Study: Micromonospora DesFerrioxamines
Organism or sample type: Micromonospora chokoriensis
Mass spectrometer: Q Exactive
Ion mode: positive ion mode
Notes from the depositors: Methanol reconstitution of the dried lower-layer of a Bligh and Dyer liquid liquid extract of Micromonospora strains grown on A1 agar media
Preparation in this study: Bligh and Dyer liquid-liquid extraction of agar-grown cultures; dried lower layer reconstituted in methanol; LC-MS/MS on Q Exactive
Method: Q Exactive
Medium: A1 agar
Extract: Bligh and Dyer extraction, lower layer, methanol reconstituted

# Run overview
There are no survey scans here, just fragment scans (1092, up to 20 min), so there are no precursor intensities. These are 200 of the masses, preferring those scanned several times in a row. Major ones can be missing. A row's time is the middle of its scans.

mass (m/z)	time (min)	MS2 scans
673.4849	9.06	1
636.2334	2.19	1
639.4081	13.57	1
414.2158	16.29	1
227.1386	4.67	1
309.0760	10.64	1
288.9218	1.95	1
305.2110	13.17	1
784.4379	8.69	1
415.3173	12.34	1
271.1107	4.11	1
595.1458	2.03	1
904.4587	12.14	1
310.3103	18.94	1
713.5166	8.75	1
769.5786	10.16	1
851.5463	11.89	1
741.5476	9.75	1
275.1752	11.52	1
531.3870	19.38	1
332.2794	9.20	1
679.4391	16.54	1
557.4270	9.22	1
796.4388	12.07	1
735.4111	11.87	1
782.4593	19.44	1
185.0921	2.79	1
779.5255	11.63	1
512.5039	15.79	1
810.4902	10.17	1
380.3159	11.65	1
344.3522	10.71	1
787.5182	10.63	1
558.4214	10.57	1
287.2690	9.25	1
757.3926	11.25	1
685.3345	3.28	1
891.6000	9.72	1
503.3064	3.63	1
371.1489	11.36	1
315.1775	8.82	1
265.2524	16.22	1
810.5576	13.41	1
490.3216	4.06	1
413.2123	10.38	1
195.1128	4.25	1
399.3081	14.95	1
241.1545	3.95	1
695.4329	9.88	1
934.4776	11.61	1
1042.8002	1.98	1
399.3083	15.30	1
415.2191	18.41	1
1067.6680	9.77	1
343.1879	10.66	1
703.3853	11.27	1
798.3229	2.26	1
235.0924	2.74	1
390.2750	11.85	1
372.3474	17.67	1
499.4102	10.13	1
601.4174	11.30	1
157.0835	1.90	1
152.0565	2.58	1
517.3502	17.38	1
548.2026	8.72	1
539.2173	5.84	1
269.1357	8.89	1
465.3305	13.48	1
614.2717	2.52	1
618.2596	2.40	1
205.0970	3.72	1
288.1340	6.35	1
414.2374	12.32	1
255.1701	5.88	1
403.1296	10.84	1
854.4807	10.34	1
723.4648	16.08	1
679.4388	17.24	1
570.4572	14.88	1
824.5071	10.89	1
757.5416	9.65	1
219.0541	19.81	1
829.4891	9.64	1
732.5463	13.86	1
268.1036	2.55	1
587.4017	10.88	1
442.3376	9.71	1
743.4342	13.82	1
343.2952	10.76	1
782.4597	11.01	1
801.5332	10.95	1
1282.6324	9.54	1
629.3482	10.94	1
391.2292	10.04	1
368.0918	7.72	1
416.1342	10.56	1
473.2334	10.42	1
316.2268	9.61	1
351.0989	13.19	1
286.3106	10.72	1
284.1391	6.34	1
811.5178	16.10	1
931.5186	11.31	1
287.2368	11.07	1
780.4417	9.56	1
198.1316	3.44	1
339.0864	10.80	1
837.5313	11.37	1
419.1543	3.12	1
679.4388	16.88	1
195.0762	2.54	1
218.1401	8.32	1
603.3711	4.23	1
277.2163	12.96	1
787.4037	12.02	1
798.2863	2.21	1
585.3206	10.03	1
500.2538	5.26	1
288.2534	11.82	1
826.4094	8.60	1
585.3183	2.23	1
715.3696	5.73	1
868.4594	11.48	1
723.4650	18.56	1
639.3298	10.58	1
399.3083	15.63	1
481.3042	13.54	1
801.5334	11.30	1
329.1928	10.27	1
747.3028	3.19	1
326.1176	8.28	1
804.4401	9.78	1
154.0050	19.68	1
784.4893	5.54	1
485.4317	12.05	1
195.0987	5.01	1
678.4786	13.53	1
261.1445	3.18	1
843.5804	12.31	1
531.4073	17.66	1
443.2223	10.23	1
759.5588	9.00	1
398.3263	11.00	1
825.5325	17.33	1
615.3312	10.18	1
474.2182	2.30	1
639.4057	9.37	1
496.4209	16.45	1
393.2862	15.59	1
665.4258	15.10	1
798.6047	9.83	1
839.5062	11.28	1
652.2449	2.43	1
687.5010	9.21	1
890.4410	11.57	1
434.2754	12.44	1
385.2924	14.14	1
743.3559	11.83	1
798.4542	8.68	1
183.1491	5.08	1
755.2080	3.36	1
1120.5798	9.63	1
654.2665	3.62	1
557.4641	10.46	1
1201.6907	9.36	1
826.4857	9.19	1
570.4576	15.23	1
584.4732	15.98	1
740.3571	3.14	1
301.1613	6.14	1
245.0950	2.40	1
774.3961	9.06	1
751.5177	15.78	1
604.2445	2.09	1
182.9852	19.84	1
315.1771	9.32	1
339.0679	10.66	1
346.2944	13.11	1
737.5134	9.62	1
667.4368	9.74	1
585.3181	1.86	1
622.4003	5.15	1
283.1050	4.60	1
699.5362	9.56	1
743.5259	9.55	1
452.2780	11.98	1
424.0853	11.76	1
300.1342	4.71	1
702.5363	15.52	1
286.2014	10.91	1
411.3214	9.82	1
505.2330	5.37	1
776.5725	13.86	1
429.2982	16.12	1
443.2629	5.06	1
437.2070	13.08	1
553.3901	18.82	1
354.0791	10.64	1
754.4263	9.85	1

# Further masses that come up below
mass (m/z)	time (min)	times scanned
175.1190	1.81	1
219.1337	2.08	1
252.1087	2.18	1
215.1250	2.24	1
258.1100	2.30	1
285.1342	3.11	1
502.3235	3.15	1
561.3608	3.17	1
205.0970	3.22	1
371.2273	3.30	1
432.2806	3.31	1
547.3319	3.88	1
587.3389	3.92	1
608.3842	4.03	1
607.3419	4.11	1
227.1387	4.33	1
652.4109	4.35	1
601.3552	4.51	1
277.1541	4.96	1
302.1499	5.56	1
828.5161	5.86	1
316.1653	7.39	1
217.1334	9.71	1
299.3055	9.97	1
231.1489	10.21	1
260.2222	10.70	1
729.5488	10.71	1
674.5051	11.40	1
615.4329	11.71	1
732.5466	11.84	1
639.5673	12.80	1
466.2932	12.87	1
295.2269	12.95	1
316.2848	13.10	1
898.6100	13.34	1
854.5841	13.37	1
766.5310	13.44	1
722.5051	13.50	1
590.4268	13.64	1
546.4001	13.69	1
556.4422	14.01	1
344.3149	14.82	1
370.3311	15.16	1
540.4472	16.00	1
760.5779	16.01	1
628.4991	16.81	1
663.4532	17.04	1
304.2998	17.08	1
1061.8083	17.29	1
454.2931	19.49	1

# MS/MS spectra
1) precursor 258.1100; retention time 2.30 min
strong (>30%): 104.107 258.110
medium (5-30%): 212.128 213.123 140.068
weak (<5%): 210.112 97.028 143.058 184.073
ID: Tentative: Glycero-3-phosphocholine (C8H20NO6P, [M+H]+), C[N+](C)(C)CCOP(=O)([O-])OCC(O)CO, or a close isomer. Class: Glycerophospholipids.
Fragment ions:
104.107: C5H14NO+ loss of C3H7O5P
184.073: C5H15NO4P+ loss of C3H6O2
258.110: C8H21NO6P+ (precursor)

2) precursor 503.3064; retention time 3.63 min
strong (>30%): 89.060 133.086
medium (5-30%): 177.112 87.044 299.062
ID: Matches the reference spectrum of undecaethylene glycol. Formula C22H46O12, ion [M+H]+, structure OCCOCCOCCOCCOCCOCCOCCOCCOCCOCCOCCO. (Organooxygen compounds).
Fragment ions:
87.044: C4H7O2+
89.060: C4H9O2+ (piece *CCOCCO)
133.086: C6H13O3+ (piece *CCOCCOCCO)
177.112: C8H17O4+ (piece *CCOCCOCCOCCO)

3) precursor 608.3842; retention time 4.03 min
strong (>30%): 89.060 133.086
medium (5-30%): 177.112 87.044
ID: Tentative: HO-PEG13-OH (C26H54O14, [M+NH4]+), OCCOCCOCCOCCOCCOCCOCCOCCOCCOCCOCCOCCOCCO, or a close isomer.
Fragment ions:
87.044: C4H7O2+
89.060: C4H9O2+
133.086: C6H13O3+
177.112: C8H17O4+

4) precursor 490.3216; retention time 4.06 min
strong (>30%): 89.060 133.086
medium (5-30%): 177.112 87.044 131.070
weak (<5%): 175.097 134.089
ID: [M+NH4]+ of C21H44O11, probably COCCOCCOCCOCCOCCOCCOCCOCCOCCOCCO. Likely class: Organooxygen compounds.
Possible structures for C21H44O11 [M+NH4]+ (probability):
COCCOCCOCCOCCOCCOCCOCCOCCOCCOCCO, p=0.72
not listed, p=0.28
Fragment ions:
87.044: C4H7O2+
89.060: C4H9O2+
131.070: C6H11O3+
133.086: C6H13O3+
175.097: C8H15O4+
177.112: C8H17O4+

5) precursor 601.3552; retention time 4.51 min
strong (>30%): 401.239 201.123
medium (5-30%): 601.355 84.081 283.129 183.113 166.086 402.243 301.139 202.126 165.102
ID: Level 2: deferrioxamine E | C27H48N6O9 | [M+H]+ | O=C1CCC(O)=NCCCCCN(O)C(=O)CCC(O)=NCCCCCN(O)C(=O)CCC(O)=NCCCCCN1O. Belongs to Macrolactams.
Fragment ions:
84.081: C5H10N+
165.102: C9H13N2O+
166.086: C9H12NO2+
183.113: C9H15N2O2+
201.123: C9H17N2O3+
283.129: C13H19N2O5+
301.139: C13H21N2O6+
401.239: C18H33N4O6+
601.355: C27H49N6O9+ (precursor)

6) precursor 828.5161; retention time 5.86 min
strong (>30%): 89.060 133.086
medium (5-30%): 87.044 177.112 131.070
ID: [M+NH4]+ of C36H74O19, probably OCCOCCOCCOCCOCCOCCOCCOCCOCCOCCOCCOCCOCCOCCOCCOCCOCCOCCO. Likely class: Organooxygen compounds.
Possible structures for C36H74O19 [M+NH4]+ (probability):
OCCOCCOCCOCCOCCOCCOCCOCCOCCOCCOCCOCCOCCOCCOCCOCCOCCOCCO, p=0.70
not listed, p=0.30
Fragment ions:
87.044: C4H7O2+
89.060: C4H9O2+ (piece *CCOCCO)
131.070: C6H11O3+
133.086: C6H13O3+ (piece *CCOCCOCCO)
177.112: C8H17O4+ (piece *CCOCCOCCOCCO)

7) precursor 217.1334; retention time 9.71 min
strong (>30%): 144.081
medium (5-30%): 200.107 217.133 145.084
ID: Tentatively C3:0 Tryptamine, CCC(=O)NCCc1c[nH]c2ccccc12 or a related isomer (C13H16N2O, [M+H]+). Likely class: Indoles and derivatives.
Possible structures for C13H16N2O [M+H]+ (probability):
C3:0 Tryptamine, CCC(=O)NCCc1c[nH]c2ccccc12, p=0.28
not listed, p=0.72
Fragment ions:
144.081: C10H10N+ loss of C3H7NO
200.107: C13H14NO+ loss of NH3
217.133: C13H17N2O+ (precursor)

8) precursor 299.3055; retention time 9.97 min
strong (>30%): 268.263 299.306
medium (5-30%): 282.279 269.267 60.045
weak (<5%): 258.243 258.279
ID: Tentatively N-[3-(methylamino)propyl]tetradecanamide, CCCCCCCCCCCCCC(=O)NCCCNC or a related isomer (C18H38N2O, [M+H]+).
Fragment ions:
60.045: C2H6NO+
258.279: C16H36NO+ loss of C2H3N
268.263: C17H34NO+ loss of CH5N
282.279: C18H36NO+ loss of NH3
299.306: C18H39N2O+ (precursor)

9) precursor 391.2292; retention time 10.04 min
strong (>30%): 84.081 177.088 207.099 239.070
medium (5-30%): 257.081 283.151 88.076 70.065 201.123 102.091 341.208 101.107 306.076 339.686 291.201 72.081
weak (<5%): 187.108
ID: [M+H]+ of C15H30N6O6, probably Hexa(methoxymethyl)melamine, COCN(COC)c1nc(N(COC)COC)nc(N(COC)COC)n1. Likely class: Organonitrogen compounds. A better scan would help confirm this.
Possible structures for C15H30N6O6 [M+H]+ (probability):
Hexa(methoxymethyl)melamine, COCN(COC)c1nc(N(COC)COC)nc(N(COC)COC)n1, p=0.83
not listed, p=0.17
Fragment ions:
70.065: C4H8N+
72.081: C4H10N+
84.081: C5H10N+
88.076: C4H10NO+
101.107: C5H13N2+
102.091: C5H12NO+
177.088: C7H9N6+
187.108: C8H15N2O3+
201.123: C9H17N2O3+ loss of C6H14N4O3
207.099: C8H11N6O+

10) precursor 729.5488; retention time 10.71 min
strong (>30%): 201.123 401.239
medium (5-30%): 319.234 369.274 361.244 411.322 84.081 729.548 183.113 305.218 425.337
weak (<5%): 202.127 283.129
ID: [M+H]+ of C37H72N6O8; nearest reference CCCCCCCCCCCCCC(=O)N(O)CCCCCNC(=O)CCC(=O)N(O)CCCCCNC(=O)CCC(=O)N(O)CCCCCN, or a close isomer. Chain isomers are possible.
Fragment ions:
183.113: C9H15N2O2+
201.123: C9H17N2O3+
283.129: C13H19N2O5+
401.239: C18H33N4O6+
411.322: C23H43N2O4+
729.548: C37H73N6O8+ (precursor)

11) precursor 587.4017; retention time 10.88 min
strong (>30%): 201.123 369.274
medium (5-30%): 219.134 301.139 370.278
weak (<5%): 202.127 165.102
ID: Tentatively CC(C)CCCCCCCC(=O)N(O)CCCCCNC(=O)CCC(=O)N(O)CCCCCNC(=O)CCC(=O)O or a related isomer (C29H54N4O8, [M+H]+). Likely class: Fatty Acyls.
Fragment ions:
165.102: C9H13N2O+
201.123: C9H17N2O3+
219.134: C9H19N2O4+
301.139: C13H21N2O6+
369.274: C20H37N2O4+

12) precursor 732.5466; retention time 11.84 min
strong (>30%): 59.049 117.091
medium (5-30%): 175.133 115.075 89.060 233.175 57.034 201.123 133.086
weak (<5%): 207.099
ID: PPG (12), CC(O)COC(C)COC(C)COC(C)COC(C)COC(C)COC(C)COC(C)COC(C)COC(C)COC(C)COC(C)CO; C36H74O13, [M+NH4]+. No standard was run. Likely class: Organooxygen compounds.
Possible structures for C36H74O13 [M+NH4]+ (probability):
PPG (12), CC(O)COC(C)COC(C)COC(C)COC(C)COC(C)COC(C)COC(C)COC(C)COC(C)COC(C)COC(C)CO, p=0.93
not listed, p=0.07
Fragment ions:
57.034: C3H5O+
59.049: C3H7O+
89.060: C4H9O2+ (piece *COC(C)CO)
115.075: C6H11O2+
117.091: C6H13O2+
133.086: C6H13O3+
175.133: C9H19O3+
233.175: C12H25O4+

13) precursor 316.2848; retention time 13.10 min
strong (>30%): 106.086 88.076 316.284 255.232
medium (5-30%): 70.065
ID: Tentatively N,N-bis(2-hydroxyethyl)tetradecanamide, CCCCCCCCCCCCCC(=O)N(CCO)CCO or a related isomer (C18H37NO3, [M+H]+). Likely class: Fatty Acyls.
Fragment ions:
70.065: C4H8N+
88.076: C4H10NO+
106.086: C4H12NO2+
255.232: C16H31O2+ loss of C2H7NO
316.284: C18H38NO3+ (precursor)

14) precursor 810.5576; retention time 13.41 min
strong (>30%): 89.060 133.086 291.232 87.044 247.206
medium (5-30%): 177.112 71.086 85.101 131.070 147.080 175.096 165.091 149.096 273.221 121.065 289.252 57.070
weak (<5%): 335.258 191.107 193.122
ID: Tentatively CCCCCCCCCc1ccc(OCCOCCOCCOCCOCCOCCOCCOCCOCCOCCOCCOCCOCCO)cc1 or a related isomer (C41H76O14, [M+NH4]+).
Possible structures for C41H76O14 [M+NH4]+ (probability):
CCCCCCCCCc1ccc(OCCOCCOCCOCCOCCOCCOCCOCCOCCOCCOCCOCCOCCO)cc1, p=0.23
CCCCCCC(C)(C)c1ccc(OCCOCCOCCOCCOCCOCCOCCOCCOCCOCCOCCOCCOCCO)cc1, p=0.05
CCC(C)CCC(CC)c1ccc(OCCOCCOCCOCCOCCOCCOCCOCCOCCOCCOCCOCCOCCO)cc1, p=0.05
CCCCCC(C)(CC)c1ccc(OCCOCCOCCOCCOCCOCCOCCOCCOCCOCCOCCOCCOCCO)cc1, p=0.03
not listed, p=0.64
Fragment ions:
57.070: C4H9+
71.086: C5H11+
85.101: C6H13+
87.044: C4H7O2+
89.060: C4H9O2+
121.065: C8H9O+
131.070: C6H11O3+
133.086: C6H13O3+
147.080: C10H11O+
149.096: C10H13O+
165.091: C10H13O2+
175.096: C8H15O4+
177.112: C8H17O4+
191.107: C12H15O2+
193.122: C12H17O2+
247.206: C17H27O+
273.221: C19H29O+
289.252: C20H33O+
291.232: C19H31O2+
335.258: C21H35O3+

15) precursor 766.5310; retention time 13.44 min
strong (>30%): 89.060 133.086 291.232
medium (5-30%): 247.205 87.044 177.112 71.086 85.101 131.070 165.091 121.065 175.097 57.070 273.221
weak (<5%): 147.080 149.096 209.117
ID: Tentatively CCCCCCCCCc1ccc(OCCOCCOCCOCCOCCOCCOCCOCCOCCOCCOCCOCCO)cc1 or a related isomer (C39H72O13, [M+NH4]+).
Possible structures for C39H72O13 [M+NH4]+ (probability):
CCCCCCCCCc1ccc(OCCOCCOCCOCCOCCOCCOCCOCCOCCOCCOCCOCCO)cc1, p=0.33
CCCCCCC(C)(C)c1ccc(OCCOCCOCCOCCOCCOCCOCCOCCOCCOCCOCCOCCO)cc1, p=0.04
not listed, p=0.63
Fragment ions:
57.070: C4H9+
71.086: C5H11+
85.101: C6H13+
87.044: C4H7O2+
89.060: C4H9O2+
121.065: C8H9O+
131.070: C6H11O3+
133.086: C6H13O3+
147.080: C10H11O+
149.096: C10H13O+
165.091: C10H13O2+
175.097: C8H15O4+
177.112: C8H17O4+
209.117: C12H17O3+
247.205: C17H27O+
273.221: C19H29O+
291.232: C19H31O2+

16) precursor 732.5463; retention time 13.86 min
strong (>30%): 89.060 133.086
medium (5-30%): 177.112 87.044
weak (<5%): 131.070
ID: Tentatively CCCCCCCCCCCCOCCOCCOCCOCCOCCOCCOCCOCCOCCOCCOCCOCCO or a related isomer (C36H74O13, [M+NH4]+). Likely class: Organooxygen compounds.
Fragment ions:
87.044: C4H7O2+
89.060: C4H9O2+
131.070: C6H11O3+
133.086: C6H13O3+
177.112: C8H17O4+

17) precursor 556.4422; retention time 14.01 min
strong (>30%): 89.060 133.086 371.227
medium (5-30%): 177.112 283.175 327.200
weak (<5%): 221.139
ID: [M+NH4]+ of C28H58O9; probably Octaethylene glycol monododecyl ether, CCCCCCCCCCCCOCCOCCOCCOCCOCCOCCOCCOCCO or a near isomer. Likely class: Organooxygen compounds.
Fragment ions:
89.060: C4H9O2+
133.086: C6H13O3+
177.112: C8H17O4+
221.139: C10H21O5+
283.175: C12H27O7+
327.200: C14H31O8+
371.227: C16H35O9+ loss of C12H27N

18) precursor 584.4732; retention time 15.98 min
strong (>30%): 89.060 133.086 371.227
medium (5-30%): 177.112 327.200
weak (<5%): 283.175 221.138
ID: Tentatively CCCCCCCCCCCCCCOCCOCCOCCOCCOCCOCCOCCOCCO or a related isomer (C30H62O9, [M+NH4]+). Likely class: Organooxygen compounds.
Fragment ions:
89.060: C4H9O2+
133.086: C6H13O3+
177.112: C8H17O4+
221.138: C10H21O5+
283.175: C12H27O7+
327.200: C14H31O8+
371.227: C16H35O9+

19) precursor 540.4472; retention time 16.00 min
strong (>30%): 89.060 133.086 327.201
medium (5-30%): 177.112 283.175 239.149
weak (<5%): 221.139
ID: Tentatively CCCCCCCCCCCCCCOCCOCCOCCOCCOCCOCCOCCO or a related isomer (C28H58O8, [M+NH4]+). Likely class: Organooxygen compounds.
Fragment ions:
239.149: C10H23O6+
283.175: C12H27O7+
327.201: C14H31O8+

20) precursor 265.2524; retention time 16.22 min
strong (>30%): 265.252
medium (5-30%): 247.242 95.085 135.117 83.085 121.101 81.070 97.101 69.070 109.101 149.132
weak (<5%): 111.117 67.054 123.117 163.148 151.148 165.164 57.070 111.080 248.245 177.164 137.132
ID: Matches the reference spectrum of FA 18:1: C18H34O2, ion [M+H-H2O]+. Belongs to fatty acid.
Fragment ions:
57.070: C4H9+
67.054: C5H7+ loss of C13H26O
69.070: C5H9+ loss of C13H24O
81.070: C6H9+ loss of C12H24O
83.085: C6H11+ loss of C12H22O
95.085: C7H11+ loss of C11H22O
97.101: C7H13+ loss of C11H20O
109.101: C8H13+ loss of C10H20O
111.080: C7H11O+ loss of C11H22
111.117: C8H15+ loss of C10H18O
121.101: C9H13+ loss of C9H20O
123.117: C9H15+ loss of C9H18O
135.117: C10H15+ loss of C8H18O
137.132: C10H17+ loss of C8H16O
149.132: C11H17+ loss of C7H16O
151.148: C11H19+ loss of C7H14O
163.148: C12H19+ loss of C6H14O
165.164: C12H21+ loss of C6H12O
177.164: C13H21+ loss of C5H12O
247.242: C18H31+ loss of H2O
265.252: C18H33O+ (precursor)

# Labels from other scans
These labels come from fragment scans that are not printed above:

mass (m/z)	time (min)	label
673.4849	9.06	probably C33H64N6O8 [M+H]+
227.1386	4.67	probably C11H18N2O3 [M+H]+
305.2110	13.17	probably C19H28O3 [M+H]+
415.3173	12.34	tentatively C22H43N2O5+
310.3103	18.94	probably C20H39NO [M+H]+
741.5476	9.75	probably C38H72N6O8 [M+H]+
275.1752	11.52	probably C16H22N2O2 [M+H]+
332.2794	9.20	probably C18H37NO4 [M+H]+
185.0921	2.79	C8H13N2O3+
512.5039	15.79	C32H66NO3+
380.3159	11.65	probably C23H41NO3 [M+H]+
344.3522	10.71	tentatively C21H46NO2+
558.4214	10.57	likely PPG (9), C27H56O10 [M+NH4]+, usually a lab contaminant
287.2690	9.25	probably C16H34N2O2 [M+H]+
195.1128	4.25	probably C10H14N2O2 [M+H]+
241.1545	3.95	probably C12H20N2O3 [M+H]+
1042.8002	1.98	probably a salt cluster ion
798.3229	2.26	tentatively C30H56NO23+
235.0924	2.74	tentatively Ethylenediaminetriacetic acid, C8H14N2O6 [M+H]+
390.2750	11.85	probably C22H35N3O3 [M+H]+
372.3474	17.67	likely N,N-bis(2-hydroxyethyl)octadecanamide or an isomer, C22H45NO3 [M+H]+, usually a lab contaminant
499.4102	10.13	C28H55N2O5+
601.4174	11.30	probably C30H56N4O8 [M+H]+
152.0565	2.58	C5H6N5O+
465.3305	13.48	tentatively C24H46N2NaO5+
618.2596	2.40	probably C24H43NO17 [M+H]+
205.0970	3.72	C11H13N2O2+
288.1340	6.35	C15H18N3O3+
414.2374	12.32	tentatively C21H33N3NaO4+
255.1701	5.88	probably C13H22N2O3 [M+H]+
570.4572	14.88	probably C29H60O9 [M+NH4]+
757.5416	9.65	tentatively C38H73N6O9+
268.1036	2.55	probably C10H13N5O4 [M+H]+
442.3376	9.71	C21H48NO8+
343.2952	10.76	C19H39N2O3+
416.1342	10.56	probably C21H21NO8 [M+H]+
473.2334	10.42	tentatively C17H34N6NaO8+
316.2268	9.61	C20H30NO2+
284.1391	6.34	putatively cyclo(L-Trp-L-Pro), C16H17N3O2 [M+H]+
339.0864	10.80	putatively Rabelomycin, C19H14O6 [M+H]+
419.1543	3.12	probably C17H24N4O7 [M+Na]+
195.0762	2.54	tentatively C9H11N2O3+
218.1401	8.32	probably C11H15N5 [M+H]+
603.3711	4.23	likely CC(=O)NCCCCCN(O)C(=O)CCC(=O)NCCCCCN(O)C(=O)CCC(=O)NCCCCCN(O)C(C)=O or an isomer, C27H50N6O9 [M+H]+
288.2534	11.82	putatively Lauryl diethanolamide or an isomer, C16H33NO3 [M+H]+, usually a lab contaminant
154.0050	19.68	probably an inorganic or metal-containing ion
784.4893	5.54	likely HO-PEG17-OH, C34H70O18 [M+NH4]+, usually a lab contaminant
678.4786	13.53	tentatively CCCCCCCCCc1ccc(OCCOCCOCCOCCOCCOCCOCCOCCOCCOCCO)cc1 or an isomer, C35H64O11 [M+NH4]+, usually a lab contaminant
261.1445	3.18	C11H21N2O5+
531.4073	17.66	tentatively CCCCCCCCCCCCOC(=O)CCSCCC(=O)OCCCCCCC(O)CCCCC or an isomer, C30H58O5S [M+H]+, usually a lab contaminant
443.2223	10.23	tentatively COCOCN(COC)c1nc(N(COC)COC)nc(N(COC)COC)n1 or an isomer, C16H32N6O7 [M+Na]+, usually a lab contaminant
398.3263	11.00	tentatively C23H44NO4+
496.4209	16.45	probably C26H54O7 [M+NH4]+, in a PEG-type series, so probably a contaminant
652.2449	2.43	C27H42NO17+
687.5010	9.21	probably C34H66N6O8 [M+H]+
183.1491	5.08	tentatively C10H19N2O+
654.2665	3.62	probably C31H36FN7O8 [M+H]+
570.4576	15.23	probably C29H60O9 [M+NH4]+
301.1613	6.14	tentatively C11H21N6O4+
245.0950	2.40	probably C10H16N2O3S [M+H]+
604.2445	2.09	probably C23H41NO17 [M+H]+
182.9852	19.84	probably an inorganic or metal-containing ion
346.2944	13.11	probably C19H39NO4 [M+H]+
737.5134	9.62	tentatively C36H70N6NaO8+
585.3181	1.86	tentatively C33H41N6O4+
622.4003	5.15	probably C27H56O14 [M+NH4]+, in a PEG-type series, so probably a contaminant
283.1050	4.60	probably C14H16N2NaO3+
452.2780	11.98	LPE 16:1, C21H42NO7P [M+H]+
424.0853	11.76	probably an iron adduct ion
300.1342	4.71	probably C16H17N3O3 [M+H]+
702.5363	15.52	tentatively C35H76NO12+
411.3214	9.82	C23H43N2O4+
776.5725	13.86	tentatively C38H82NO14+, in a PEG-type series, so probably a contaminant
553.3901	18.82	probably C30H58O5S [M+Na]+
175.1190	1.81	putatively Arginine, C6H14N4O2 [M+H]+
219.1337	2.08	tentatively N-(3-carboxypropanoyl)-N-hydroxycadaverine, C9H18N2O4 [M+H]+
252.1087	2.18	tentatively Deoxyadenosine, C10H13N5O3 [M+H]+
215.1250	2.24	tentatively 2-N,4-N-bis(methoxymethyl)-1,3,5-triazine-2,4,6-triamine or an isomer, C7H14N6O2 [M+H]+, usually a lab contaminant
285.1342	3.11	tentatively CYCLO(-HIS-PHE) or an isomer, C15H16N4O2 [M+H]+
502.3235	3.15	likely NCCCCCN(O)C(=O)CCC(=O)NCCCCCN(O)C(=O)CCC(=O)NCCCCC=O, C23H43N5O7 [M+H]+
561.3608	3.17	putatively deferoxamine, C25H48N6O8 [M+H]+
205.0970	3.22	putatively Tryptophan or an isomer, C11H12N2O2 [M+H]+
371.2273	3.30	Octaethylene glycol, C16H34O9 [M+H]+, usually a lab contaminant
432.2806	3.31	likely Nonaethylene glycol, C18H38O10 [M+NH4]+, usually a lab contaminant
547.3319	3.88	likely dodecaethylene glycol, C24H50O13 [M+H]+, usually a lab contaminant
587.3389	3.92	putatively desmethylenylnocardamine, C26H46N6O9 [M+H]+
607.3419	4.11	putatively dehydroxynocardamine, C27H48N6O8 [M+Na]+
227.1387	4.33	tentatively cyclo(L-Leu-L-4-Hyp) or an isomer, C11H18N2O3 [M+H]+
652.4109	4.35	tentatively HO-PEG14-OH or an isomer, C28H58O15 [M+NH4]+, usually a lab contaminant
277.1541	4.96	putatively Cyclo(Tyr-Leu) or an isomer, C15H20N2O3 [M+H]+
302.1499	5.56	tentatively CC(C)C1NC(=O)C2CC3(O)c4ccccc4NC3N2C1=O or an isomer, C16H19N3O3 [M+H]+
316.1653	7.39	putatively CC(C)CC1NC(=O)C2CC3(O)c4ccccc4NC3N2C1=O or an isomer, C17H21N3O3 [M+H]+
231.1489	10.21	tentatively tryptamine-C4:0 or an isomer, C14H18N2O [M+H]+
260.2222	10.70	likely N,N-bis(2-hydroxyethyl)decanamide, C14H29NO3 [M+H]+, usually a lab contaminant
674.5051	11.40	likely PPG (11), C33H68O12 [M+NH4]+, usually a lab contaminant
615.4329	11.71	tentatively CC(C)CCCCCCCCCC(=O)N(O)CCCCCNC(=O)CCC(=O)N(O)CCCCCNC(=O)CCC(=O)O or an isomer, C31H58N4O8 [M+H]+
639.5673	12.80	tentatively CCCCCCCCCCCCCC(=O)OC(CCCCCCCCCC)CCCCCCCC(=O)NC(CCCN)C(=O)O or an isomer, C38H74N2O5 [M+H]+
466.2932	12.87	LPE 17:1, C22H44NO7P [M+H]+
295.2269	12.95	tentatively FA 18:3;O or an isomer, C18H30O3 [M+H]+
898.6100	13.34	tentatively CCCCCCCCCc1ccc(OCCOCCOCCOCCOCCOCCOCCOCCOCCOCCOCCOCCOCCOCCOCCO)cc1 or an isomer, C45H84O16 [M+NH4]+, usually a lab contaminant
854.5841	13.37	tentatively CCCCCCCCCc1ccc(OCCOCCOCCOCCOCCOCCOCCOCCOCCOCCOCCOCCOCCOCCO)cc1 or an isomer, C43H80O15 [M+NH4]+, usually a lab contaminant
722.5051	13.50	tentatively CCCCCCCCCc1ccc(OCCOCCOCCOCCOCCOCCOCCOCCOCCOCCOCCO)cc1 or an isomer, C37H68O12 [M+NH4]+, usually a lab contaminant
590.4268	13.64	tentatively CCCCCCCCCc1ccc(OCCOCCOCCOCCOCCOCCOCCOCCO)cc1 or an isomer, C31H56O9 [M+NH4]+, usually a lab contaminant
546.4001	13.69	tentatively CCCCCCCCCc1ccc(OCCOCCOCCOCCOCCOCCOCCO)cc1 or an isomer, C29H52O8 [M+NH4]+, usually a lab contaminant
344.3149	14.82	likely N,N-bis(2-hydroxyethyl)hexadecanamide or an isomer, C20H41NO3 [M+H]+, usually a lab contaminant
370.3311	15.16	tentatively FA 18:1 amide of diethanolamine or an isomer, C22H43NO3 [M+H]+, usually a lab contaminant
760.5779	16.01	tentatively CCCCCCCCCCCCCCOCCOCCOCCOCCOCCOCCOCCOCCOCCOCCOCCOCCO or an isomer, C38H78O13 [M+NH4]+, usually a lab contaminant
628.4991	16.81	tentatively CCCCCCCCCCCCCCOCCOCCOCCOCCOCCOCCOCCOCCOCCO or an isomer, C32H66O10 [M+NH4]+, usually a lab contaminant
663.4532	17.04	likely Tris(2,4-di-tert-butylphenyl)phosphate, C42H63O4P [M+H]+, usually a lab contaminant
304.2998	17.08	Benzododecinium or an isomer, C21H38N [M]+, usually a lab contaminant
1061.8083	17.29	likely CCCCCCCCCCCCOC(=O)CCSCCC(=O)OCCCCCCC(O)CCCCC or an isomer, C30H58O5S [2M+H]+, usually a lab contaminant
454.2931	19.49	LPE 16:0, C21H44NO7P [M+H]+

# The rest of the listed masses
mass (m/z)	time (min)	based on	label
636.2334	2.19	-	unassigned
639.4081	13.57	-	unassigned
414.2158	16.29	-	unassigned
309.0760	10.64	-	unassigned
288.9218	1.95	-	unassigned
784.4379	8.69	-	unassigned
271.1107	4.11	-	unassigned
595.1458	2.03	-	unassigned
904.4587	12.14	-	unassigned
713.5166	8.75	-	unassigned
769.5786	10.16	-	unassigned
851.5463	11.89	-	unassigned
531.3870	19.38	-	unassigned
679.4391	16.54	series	likely a PEG-type polymer or detergent, one of a series with steps of C2H4O
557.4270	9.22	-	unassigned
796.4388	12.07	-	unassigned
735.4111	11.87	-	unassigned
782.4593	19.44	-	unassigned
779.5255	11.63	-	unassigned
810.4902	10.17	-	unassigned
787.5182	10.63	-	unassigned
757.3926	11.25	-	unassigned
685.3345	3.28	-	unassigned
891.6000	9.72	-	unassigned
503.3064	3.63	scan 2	putatively undecaethylene glycol, C22H46O12 [M+H]+, usually a lab contaminant
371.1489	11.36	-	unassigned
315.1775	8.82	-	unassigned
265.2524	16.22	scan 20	putatively FA 18:1, C18H34O2 [M+H-H2O]+
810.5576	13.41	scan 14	tentatively CCCCCCCCCc1ccc(OCCOCCOCCOCCOCCOCCOCCOCCOCCOCCOCCOCCOCCO)cc1 or an isomer, C41H76O14 [M+NH4]+, usually a lab contaminant
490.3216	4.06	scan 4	likely COCCOCCOCCOCCOCCOCCOCCOCCOCCOCCO, C21H44O11 [M+NH4]+, usually a lab contaminant
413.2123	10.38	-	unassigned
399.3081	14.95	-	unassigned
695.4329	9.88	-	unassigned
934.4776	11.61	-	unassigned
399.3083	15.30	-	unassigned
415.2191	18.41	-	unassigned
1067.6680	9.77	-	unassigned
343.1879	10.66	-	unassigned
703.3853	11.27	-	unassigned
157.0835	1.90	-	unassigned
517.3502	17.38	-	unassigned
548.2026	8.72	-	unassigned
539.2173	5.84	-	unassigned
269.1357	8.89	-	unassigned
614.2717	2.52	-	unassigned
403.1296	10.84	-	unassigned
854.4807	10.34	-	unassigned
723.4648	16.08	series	likely a PEG-type polymer or detergent, one of a series with steps of C2H4O
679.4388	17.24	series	likely a PEG-type polymer or detergent, one of a series with steps of C2H4O
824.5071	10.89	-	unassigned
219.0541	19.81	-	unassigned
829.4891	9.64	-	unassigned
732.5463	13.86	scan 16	tentatively CCCCCCCCCCCCOCCOCCOCCOCCOCCOCCOCCOCCOCCOCCOCCOCCO or an isomer, C36H74O13 [M+NH4]+, usually a lab contaminant
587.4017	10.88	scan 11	tentatively CC(C)CCCCCCCC(=O)N(O)CCCCCNC(=O)CCC(=O)N(O)CCCCCNC(=O)CCC(=O)O or an isomer, C29H54N4O8 [M+H]+
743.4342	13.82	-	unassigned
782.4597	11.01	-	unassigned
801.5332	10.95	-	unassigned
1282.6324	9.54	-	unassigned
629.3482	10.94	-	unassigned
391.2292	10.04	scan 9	likely Hexa(methoxymethyl)melamine, C15H30N6O6 [M+H]+, usually a lab contaminant
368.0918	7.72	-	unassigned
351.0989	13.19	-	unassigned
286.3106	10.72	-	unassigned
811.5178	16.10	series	likely a PEG-type polymer or detergent, one of a series with steps of C2H4O
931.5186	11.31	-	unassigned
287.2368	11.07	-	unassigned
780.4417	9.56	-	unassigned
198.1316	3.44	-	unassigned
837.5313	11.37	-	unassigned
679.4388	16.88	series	likely a PEG-type polymer or detergent, one of a series with steps of C2H4O
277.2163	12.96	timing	probably [M+H-H2O]+ of the molecule that gives 295.2269 (tentatively FA 18:3;O or an isomer)
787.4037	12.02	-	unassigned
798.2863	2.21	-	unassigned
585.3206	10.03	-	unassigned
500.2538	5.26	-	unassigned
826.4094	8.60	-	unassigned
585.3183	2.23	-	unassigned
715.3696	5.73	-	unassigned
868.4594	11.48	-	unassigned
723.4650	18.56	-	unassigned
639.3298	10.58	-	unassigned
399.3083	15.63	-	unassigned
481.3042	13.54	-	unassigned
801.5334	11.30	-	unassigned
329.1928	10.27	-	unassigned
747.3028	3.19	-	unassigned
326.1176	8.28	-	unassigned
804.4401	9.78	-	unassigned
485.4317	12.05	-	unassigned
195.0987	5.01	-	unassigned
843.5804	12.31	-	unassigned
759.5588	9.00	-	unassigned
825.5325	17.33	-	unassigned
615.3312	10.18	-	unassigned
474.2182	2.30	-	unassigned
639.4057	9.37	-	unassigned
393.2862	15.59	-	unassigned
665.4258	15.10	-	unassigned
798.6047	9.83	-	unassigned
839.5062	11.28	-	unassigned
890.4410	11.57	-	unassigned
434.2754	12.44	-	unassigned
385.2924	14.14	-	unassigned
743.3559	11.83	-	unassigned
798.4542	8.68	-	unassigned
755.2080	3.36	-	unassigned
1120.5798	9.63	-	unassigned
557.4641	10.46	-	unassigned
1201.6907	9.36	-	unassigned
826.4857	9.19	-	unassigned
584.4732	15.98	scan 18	tentatively CCCCCCCCCCCCCCOCCOCCOCCOCCOCCOCCOCCOCCO or an isomer, C30H62O9 [M+NH4]+, usually a lab contaminant
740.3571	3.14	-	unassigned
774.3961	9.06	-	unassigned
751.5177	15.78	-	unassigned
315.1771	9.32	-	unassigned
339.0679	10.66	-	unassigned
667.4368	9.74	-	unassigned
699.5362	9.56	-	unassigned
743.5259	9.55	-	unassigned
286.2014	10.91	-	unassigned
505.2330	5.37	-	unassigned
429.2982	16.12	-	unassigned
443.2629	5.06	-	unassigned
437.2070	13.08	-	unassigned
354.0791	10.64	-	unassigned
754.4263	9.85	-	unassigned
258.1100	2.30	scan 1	tentatively Glycero-3-phosphocholine or an isomer, C8H20NO6P [M+H]+
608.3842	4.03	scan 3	tentatively HO-PEG13-OH or an isomer, C26H54O14 [M+NH4]+, usually a lab contaminant
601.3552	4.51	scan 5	putatively deferrioxamine E, C27H48N6O9 [M+H]+
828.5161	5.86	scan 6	likely OCCOCCOCCOCCOCCOCCOCCOCCOCCOCCOCCOCCOCCOCCOCCOCCOCCOCCO, C36H74O19 [M+NH4]+, usually a lab contaminant
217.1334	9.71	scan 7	tentatively C3:0 Tryptamine or an isomer, C13H16N2O [M+H]+
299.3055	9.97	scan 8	tentatively N-[3-(methylamino)propyl]tetradecanamide or an isomer, C18H38N2O [M+H]+, usually a lab contaminant
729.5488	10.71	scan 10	tentatively CCCCCCCCCCCCCC(=O)N(O)CCCCCNC(=O)CCC(=O)N(O)CCCCCNC(=O)CCC(=O)N(O)CCCCCN or an isomer, C37H72N6O8 [M+H]+
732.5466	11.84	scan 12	PPG (12), C36H74O13 [M+NH4]+, usually a lab contaminant
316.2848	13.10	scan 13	tentatively N,N-bis(2-hydroxyethyl)tetradecanamide or an isomer, C18H37NO3 [M+H]+, usually a lab contaminant
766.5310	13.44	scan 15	tentatively CCCCCCCCCc1ccc(OCCOCCOCCOCCOCCOCCOCCOCCOCCOCCOCCOCCO)cc1 or an isomer, C39H72O13 [M+NH4]+, usually a lab contaminant
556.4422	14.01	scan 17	likely Octaethylene glycol monododecyl ether or an isomer, C28H58O9 [M+NH4]+, usually a lab contaminant
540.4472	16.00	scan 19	tentatively CCCCCCCCCCCCCCOCCOCCOCCOCCOCCOCCOCCO or an isomer, C28H58O8 [M+NH4]+, usually a lab contaminant

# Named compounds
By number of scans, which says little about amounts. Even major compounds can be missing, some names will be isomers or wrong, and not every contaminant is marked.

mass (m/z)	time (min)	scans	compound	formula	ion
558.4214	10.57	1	likely PPG (9), usually a lab contaminant	C27H56O10	[M+NH4]+
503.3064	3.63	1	putatively undecaethylene glycol, usually a lab contaminant	C22H46O12	[M+H]+
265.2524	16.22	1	putatively FA 18:1	C18H34O2	[M+H-H2O]+
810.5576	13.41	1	tentatively CCCCCCCCCc1ccc(OCCOCCOCCOCCOCCOCCOCCOCCOCCOCCOCCOCCOCCO)cc1 or an isomer, usually a lab contaminant	C41H76O14	[M+NH4]+
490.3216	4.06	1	likely COCCOCCOCCOCCOCCOCCOCCOCCOCCOCCO, usually a lab contaminant	C21H44O11	[M+NH4]+
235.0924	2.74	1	tentatively Ethylenediaminetriacetic acid	C8H14N2O6	[M+H]+
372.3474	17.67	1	likely N,N-bis(2-hydroxyethyl)octadecanamide or an isomer, usually a lab contaminant	C22H45NO3	[M+H]+
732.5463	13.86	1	tentatively CCCCCCCCCCCCOCCOCCOCCOCCOCCOCCOCCOCCOCCOCCOCCOCCO or an isomer, usually a lab contaminant	C36H74O13	[M+NH4]+
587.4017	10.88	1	tentatively CC(C)CCCCCCCC(=O)N(O)CCCCCNC(=O)CCC(=O)N(O)CCCCCNC(=O)CCC(=O)O or an isomer	C29H54N4O8	[M+H]+
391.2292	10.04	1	likely Hexa(methoxymethyl)melamine, usually a lab contaminant	C15H30N6O6	[M+H]+
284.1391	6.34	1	putatively cyclo(L-Trp-L-Pro)	C16H17N3O2	[M+H]+
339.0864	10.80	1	putatively Rabelomycin	C19H14O6	[M+H]+
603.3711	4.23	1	likely CC(=O)NCCCCCN(O)C(=O)CCC(=O)NCCCCCN(O)C(=O)CCC(=O)NCCCCCN(O)C(C)=O or an isomer	C27H50N6O9	[M+H]+
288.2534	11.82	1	putatively Lauryl diethanolamide or an isomer, usually a lab contaminant	C16H33NO3	[M+H]+
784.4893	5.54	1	likely HO-PEG17-OH, usually a lab contaminant	C34H70O18	[M+NH4]+
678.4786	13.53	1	tentatively CCCCCCCCCc1ccc(OCCOCCOCCOCCOCCOCCOCCOCCOCCOCCO)cc1 or an isomer, usually a lab contaminant	C35H64O11	[M+NH4]+
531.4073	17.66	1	tentatively CCCCCCCCCCCCOC(=O)CCSCCC(=O)OCCCCCCC(O)CCCCC or an isomer, usually a lab contaminant	C30H58O5S	[M+H]+
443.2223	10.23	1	tentatively COCOCN(COC)c1nc(N(COC)COC)nc(N(COC)COC)n1 or an isomer, usually a lab contaminant	C16H32N6O7	[M+Na]+
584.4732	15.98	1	tentatively CCCCCCCCCCCCCCOCCOCCOCCOCCOCCOCCOCCOCCO or an isomer, usually a lab contaminant	C30H62O9	[M+NH4]+
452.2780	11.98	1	LPE 16:1	C21H42NO7P	[M+H]+
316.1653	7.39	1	putatively CC(C)CC1NC(=O)C2CC3(O)c4ccccc4NC3N2C1=O or an isomer	C17H21N3O3	[M+H]+
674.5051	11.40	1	likely PPG (11), usually a lab contaminant	C33H68O12	[M+NH4]+
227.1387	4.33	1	tentatively cyclo(L-Leu-L-4-Hyp) or an isomer	C11H18N2O3	[M+H]+
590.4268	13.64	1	tentatively CCCCCCCCCc1ccc(OCCOCCOCCOCCOCCOCCOCCOCCO)cc1 or an isomer, usually a lab contaminant	C31H56O9	[M+NH4]+
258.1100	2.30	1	tentatively Glycero-3-phosphocholine or an isomer	C8H20NO6P	[M+H]+
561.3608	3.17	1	putatively deferoxamine	C25H48N6O8	[M+H]+
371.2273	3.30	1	Octaethylene glycol, usually a lab contaminant	C16H34O9	[M+H]+
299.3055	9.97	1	tentatively N-[3-(methylamino)propyl]tetradecanamide or an isomer, usually a lab contaminant	C18H38N2O	[M+H]+
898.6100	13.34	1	tentatively CCCCCCCCCc1ccc(OCCOCCOCCOCCOCCOCCOCCOCCOCCOCCOCCOCCOCCOCCOCCO)cc1 or an isomer, usually a lab contaminant	C45H84O16	[M+NH4]+
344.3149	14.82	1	likely N,N-bis(2-hydroxyethyl)hexadecanamide or an isomer, usually a lab contaminant	C20H41NO3	[M+H]+
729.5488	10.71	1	tentatively CCCCCCCCCCCCCC(=O)N(O)CCCCCNC(=O)CCC(=O)N(O)CCCCCNC(=O)CCC(=O)N(O)CCCCCN or an isomer	C37H72N6O8	[M+H]+
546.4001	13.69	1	tentatively CCCCCCCCCc1ccc(OCCOCCOCCOCCOCCOCCOCCO)cc1 or an isomer, usually a lab contaminant	C29H52O8	[M+NH4]+
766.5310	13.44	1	tentatively CCCCCCCCCc1ccc(OCCOCCOCCOCCOCCOCCOCCOCCOCCOCCOCCOCCO)cc1 or an isomer, usually a lab contaminant	C39H72O13	[M+NH4]+
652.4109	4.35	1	tentatively HO-PEG14-OH or an isomer, usually a lab contaminant	C28H58O15	[M+NH4]+
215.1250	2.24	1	tentatively 2-N,4-N-bis(methoxymethyl)-1,3,5-triazine-2,4,6-triamine or an isomer, usually a lab contaminant	C7H14N6O2	[M+H]+
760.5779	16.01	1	tentatively CCCCCCCCCCCCCCOCCOCCOCCOCCOCCOCCOCCOCCOCCOCCOCCOCCO or an isomer, usually a lab contaminant	C38H78O13	[M+NH4]+
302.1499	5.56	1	tentatively CC(C)C1NC(=O)C2CC3(O)c4ccccc4NC3N2C1=O or an isomer	C16H19N3O3	[M+H]+
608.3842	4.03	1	tentatively HO-PEG13-OH or an isomer, usually a lab contaminant	C26H54O14	[M+NH4]+
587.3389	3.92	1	putatively desmethylenylnocardamine	C26H46N6O9	[M+H]+
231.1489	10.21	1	tentatively tryptamine-C4:0 or an isomer	C14H18N2O	[M+H]+
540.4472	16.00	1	tentatively CCCCCCCCCCCCCCOCCOCCOCCOCCOCCOCCOCCO or an isomer, usually a lab contaminant	C28H58O8	[M+NH4]+
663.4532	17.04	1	likely Tris(2,4-di-tert-butylphenyl)phosphate, usually a lab contaminant	C42H63O4P	[M+H]+
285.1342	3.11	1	tentatively CYCLO(-HIS-PHE) or an isomer	C15H16N4O2	[M+H]+
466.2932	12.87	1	LPE 17:1	C22H44NO7P	[M+H]+
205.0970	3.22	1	putatively Tryptophan or an isomer	C11H12N2O2	[M+H]+
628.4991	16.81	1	tentatively CCCCCCCCCCCCCCOCCOCCOCCOCCOCCOCCOCCOCCOCCO or an isomer, usually a lab contaminant	C32H66O10	[M+NH4]+
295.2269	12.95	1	tentatively FA 18:3;O or an isomer	C18H30O3	[M+H]+
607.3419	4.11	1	putatively dehydroxynocardamine	C27H48N6O8	[M+Na]+
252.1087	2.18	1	tentatively Deoxyadenosine	C10H13N5O3	[M+H]+
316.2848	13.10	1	tentatively N,N-bis(2-hydroxyethyl)tetradecanamide or an isomer, usually a lab contaminant	C18H37NO3	[M+H]+
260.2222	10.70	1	likely N,N-bis(2-hydroxyethyl)decanamide, usually a lab contaminant	C14H29NO3	[M+H]+
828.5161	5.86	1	likely OCCOCCOCCOCCOCCOCCOCCOCCOCCOCCOCCOCCOCCOCCOCCOCCOCCOCCO, usually a lab contaminant	C36H74O19	[M+NH4]+
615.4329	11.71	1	tentatively CC(C)CCCCCCCCCC(=O)N(O)CCCCCNC(=O)CCC(=O)N(O)CCCCCNC(=O)CCC(=O)O or an isomer	C31H58N4O8	[M+H]+
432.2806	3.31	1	likely Nonaethylene glycol, usually a lab contaminant	C18H38O10	[M+NH4]+
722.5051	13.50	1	tentatively CCCCCCCCCc1ccc(OCCOCCOCCOCCOCCOCCOCCOCCOCCOCCOCCO)cc1 or an isomer, usually a lab contaminant	C37H68O12	[M+NH4]+
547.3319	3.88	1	likely dodecaethylene glycol, usually a lab contaminant	C24H50O13	[M+H]+
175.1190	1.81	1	putatively Arginine	C6H14N4O2	[M+H]+
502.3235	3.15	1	likely NCCCCCN(O)C(=O)CCC(=O)NCCCCCN(O)C(=O)CCC(=O)NCCCCC=O	C23H43N5O7	[M+H]+
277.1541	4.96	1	putatively Cyclo(Tyr-Leu) or an isomer	C15H20N2O3	[M+H]+
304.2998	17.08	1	Benzododecinium or an isomer, usually a lab contaminant	C21H38N	[M]+
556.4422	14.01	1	likely Octaethylene glycol monododecyl ether or an isomer, usually a lab contaminant	C28H58O9	[M+NH4]+
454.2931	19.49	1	LPE 16:0	C21H44NO7P	[M+H]+
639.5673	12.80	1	tentatively CCCCCCCCCCCCCC(=O)OC(CCCCCCCCCC)CCCCCCCC(=O)NC(CCCN)C(=O)O or an isomer	C38H74N2O5	[M+H]+
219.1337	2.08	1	tentatively N-(3-carboxypropanoyl)-N-hydroxycadaverine	C9H18N2O4	[M+H]+
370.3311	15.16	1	tentatively FA 18:1 amide of diethanolamine or an isomer, usually a lab contaminant	C22H43NO3	[M+H]+
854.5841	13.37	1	tentatively CCCCCCCCCc1ccc(OCCOCCOCCOCCOCCOCCOCCOCCOCCOCCOCCOCCOCCOCCO)cc1 or an isomer, usually a lab contaminant	C43H80O15	[M+NH4]+
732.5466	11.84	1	PPG (12), usually a lab contaminant	C36H74O13	[M+NH4]+
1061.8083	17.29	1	likely CCCCCCCCCCCCOC(=O)CCSCCC(=O)OCCCCCCC(O)CCCCC or an isomer, usually a lab contaminant	C30H58O5S	[2M+H]+
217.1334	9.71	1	tentatively C3:0 Tryptamine or an isomer	C13H16N2O	[M+H]+
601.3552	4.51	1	putatively deferrioxamine E	C27H48N6O9	[M+H]+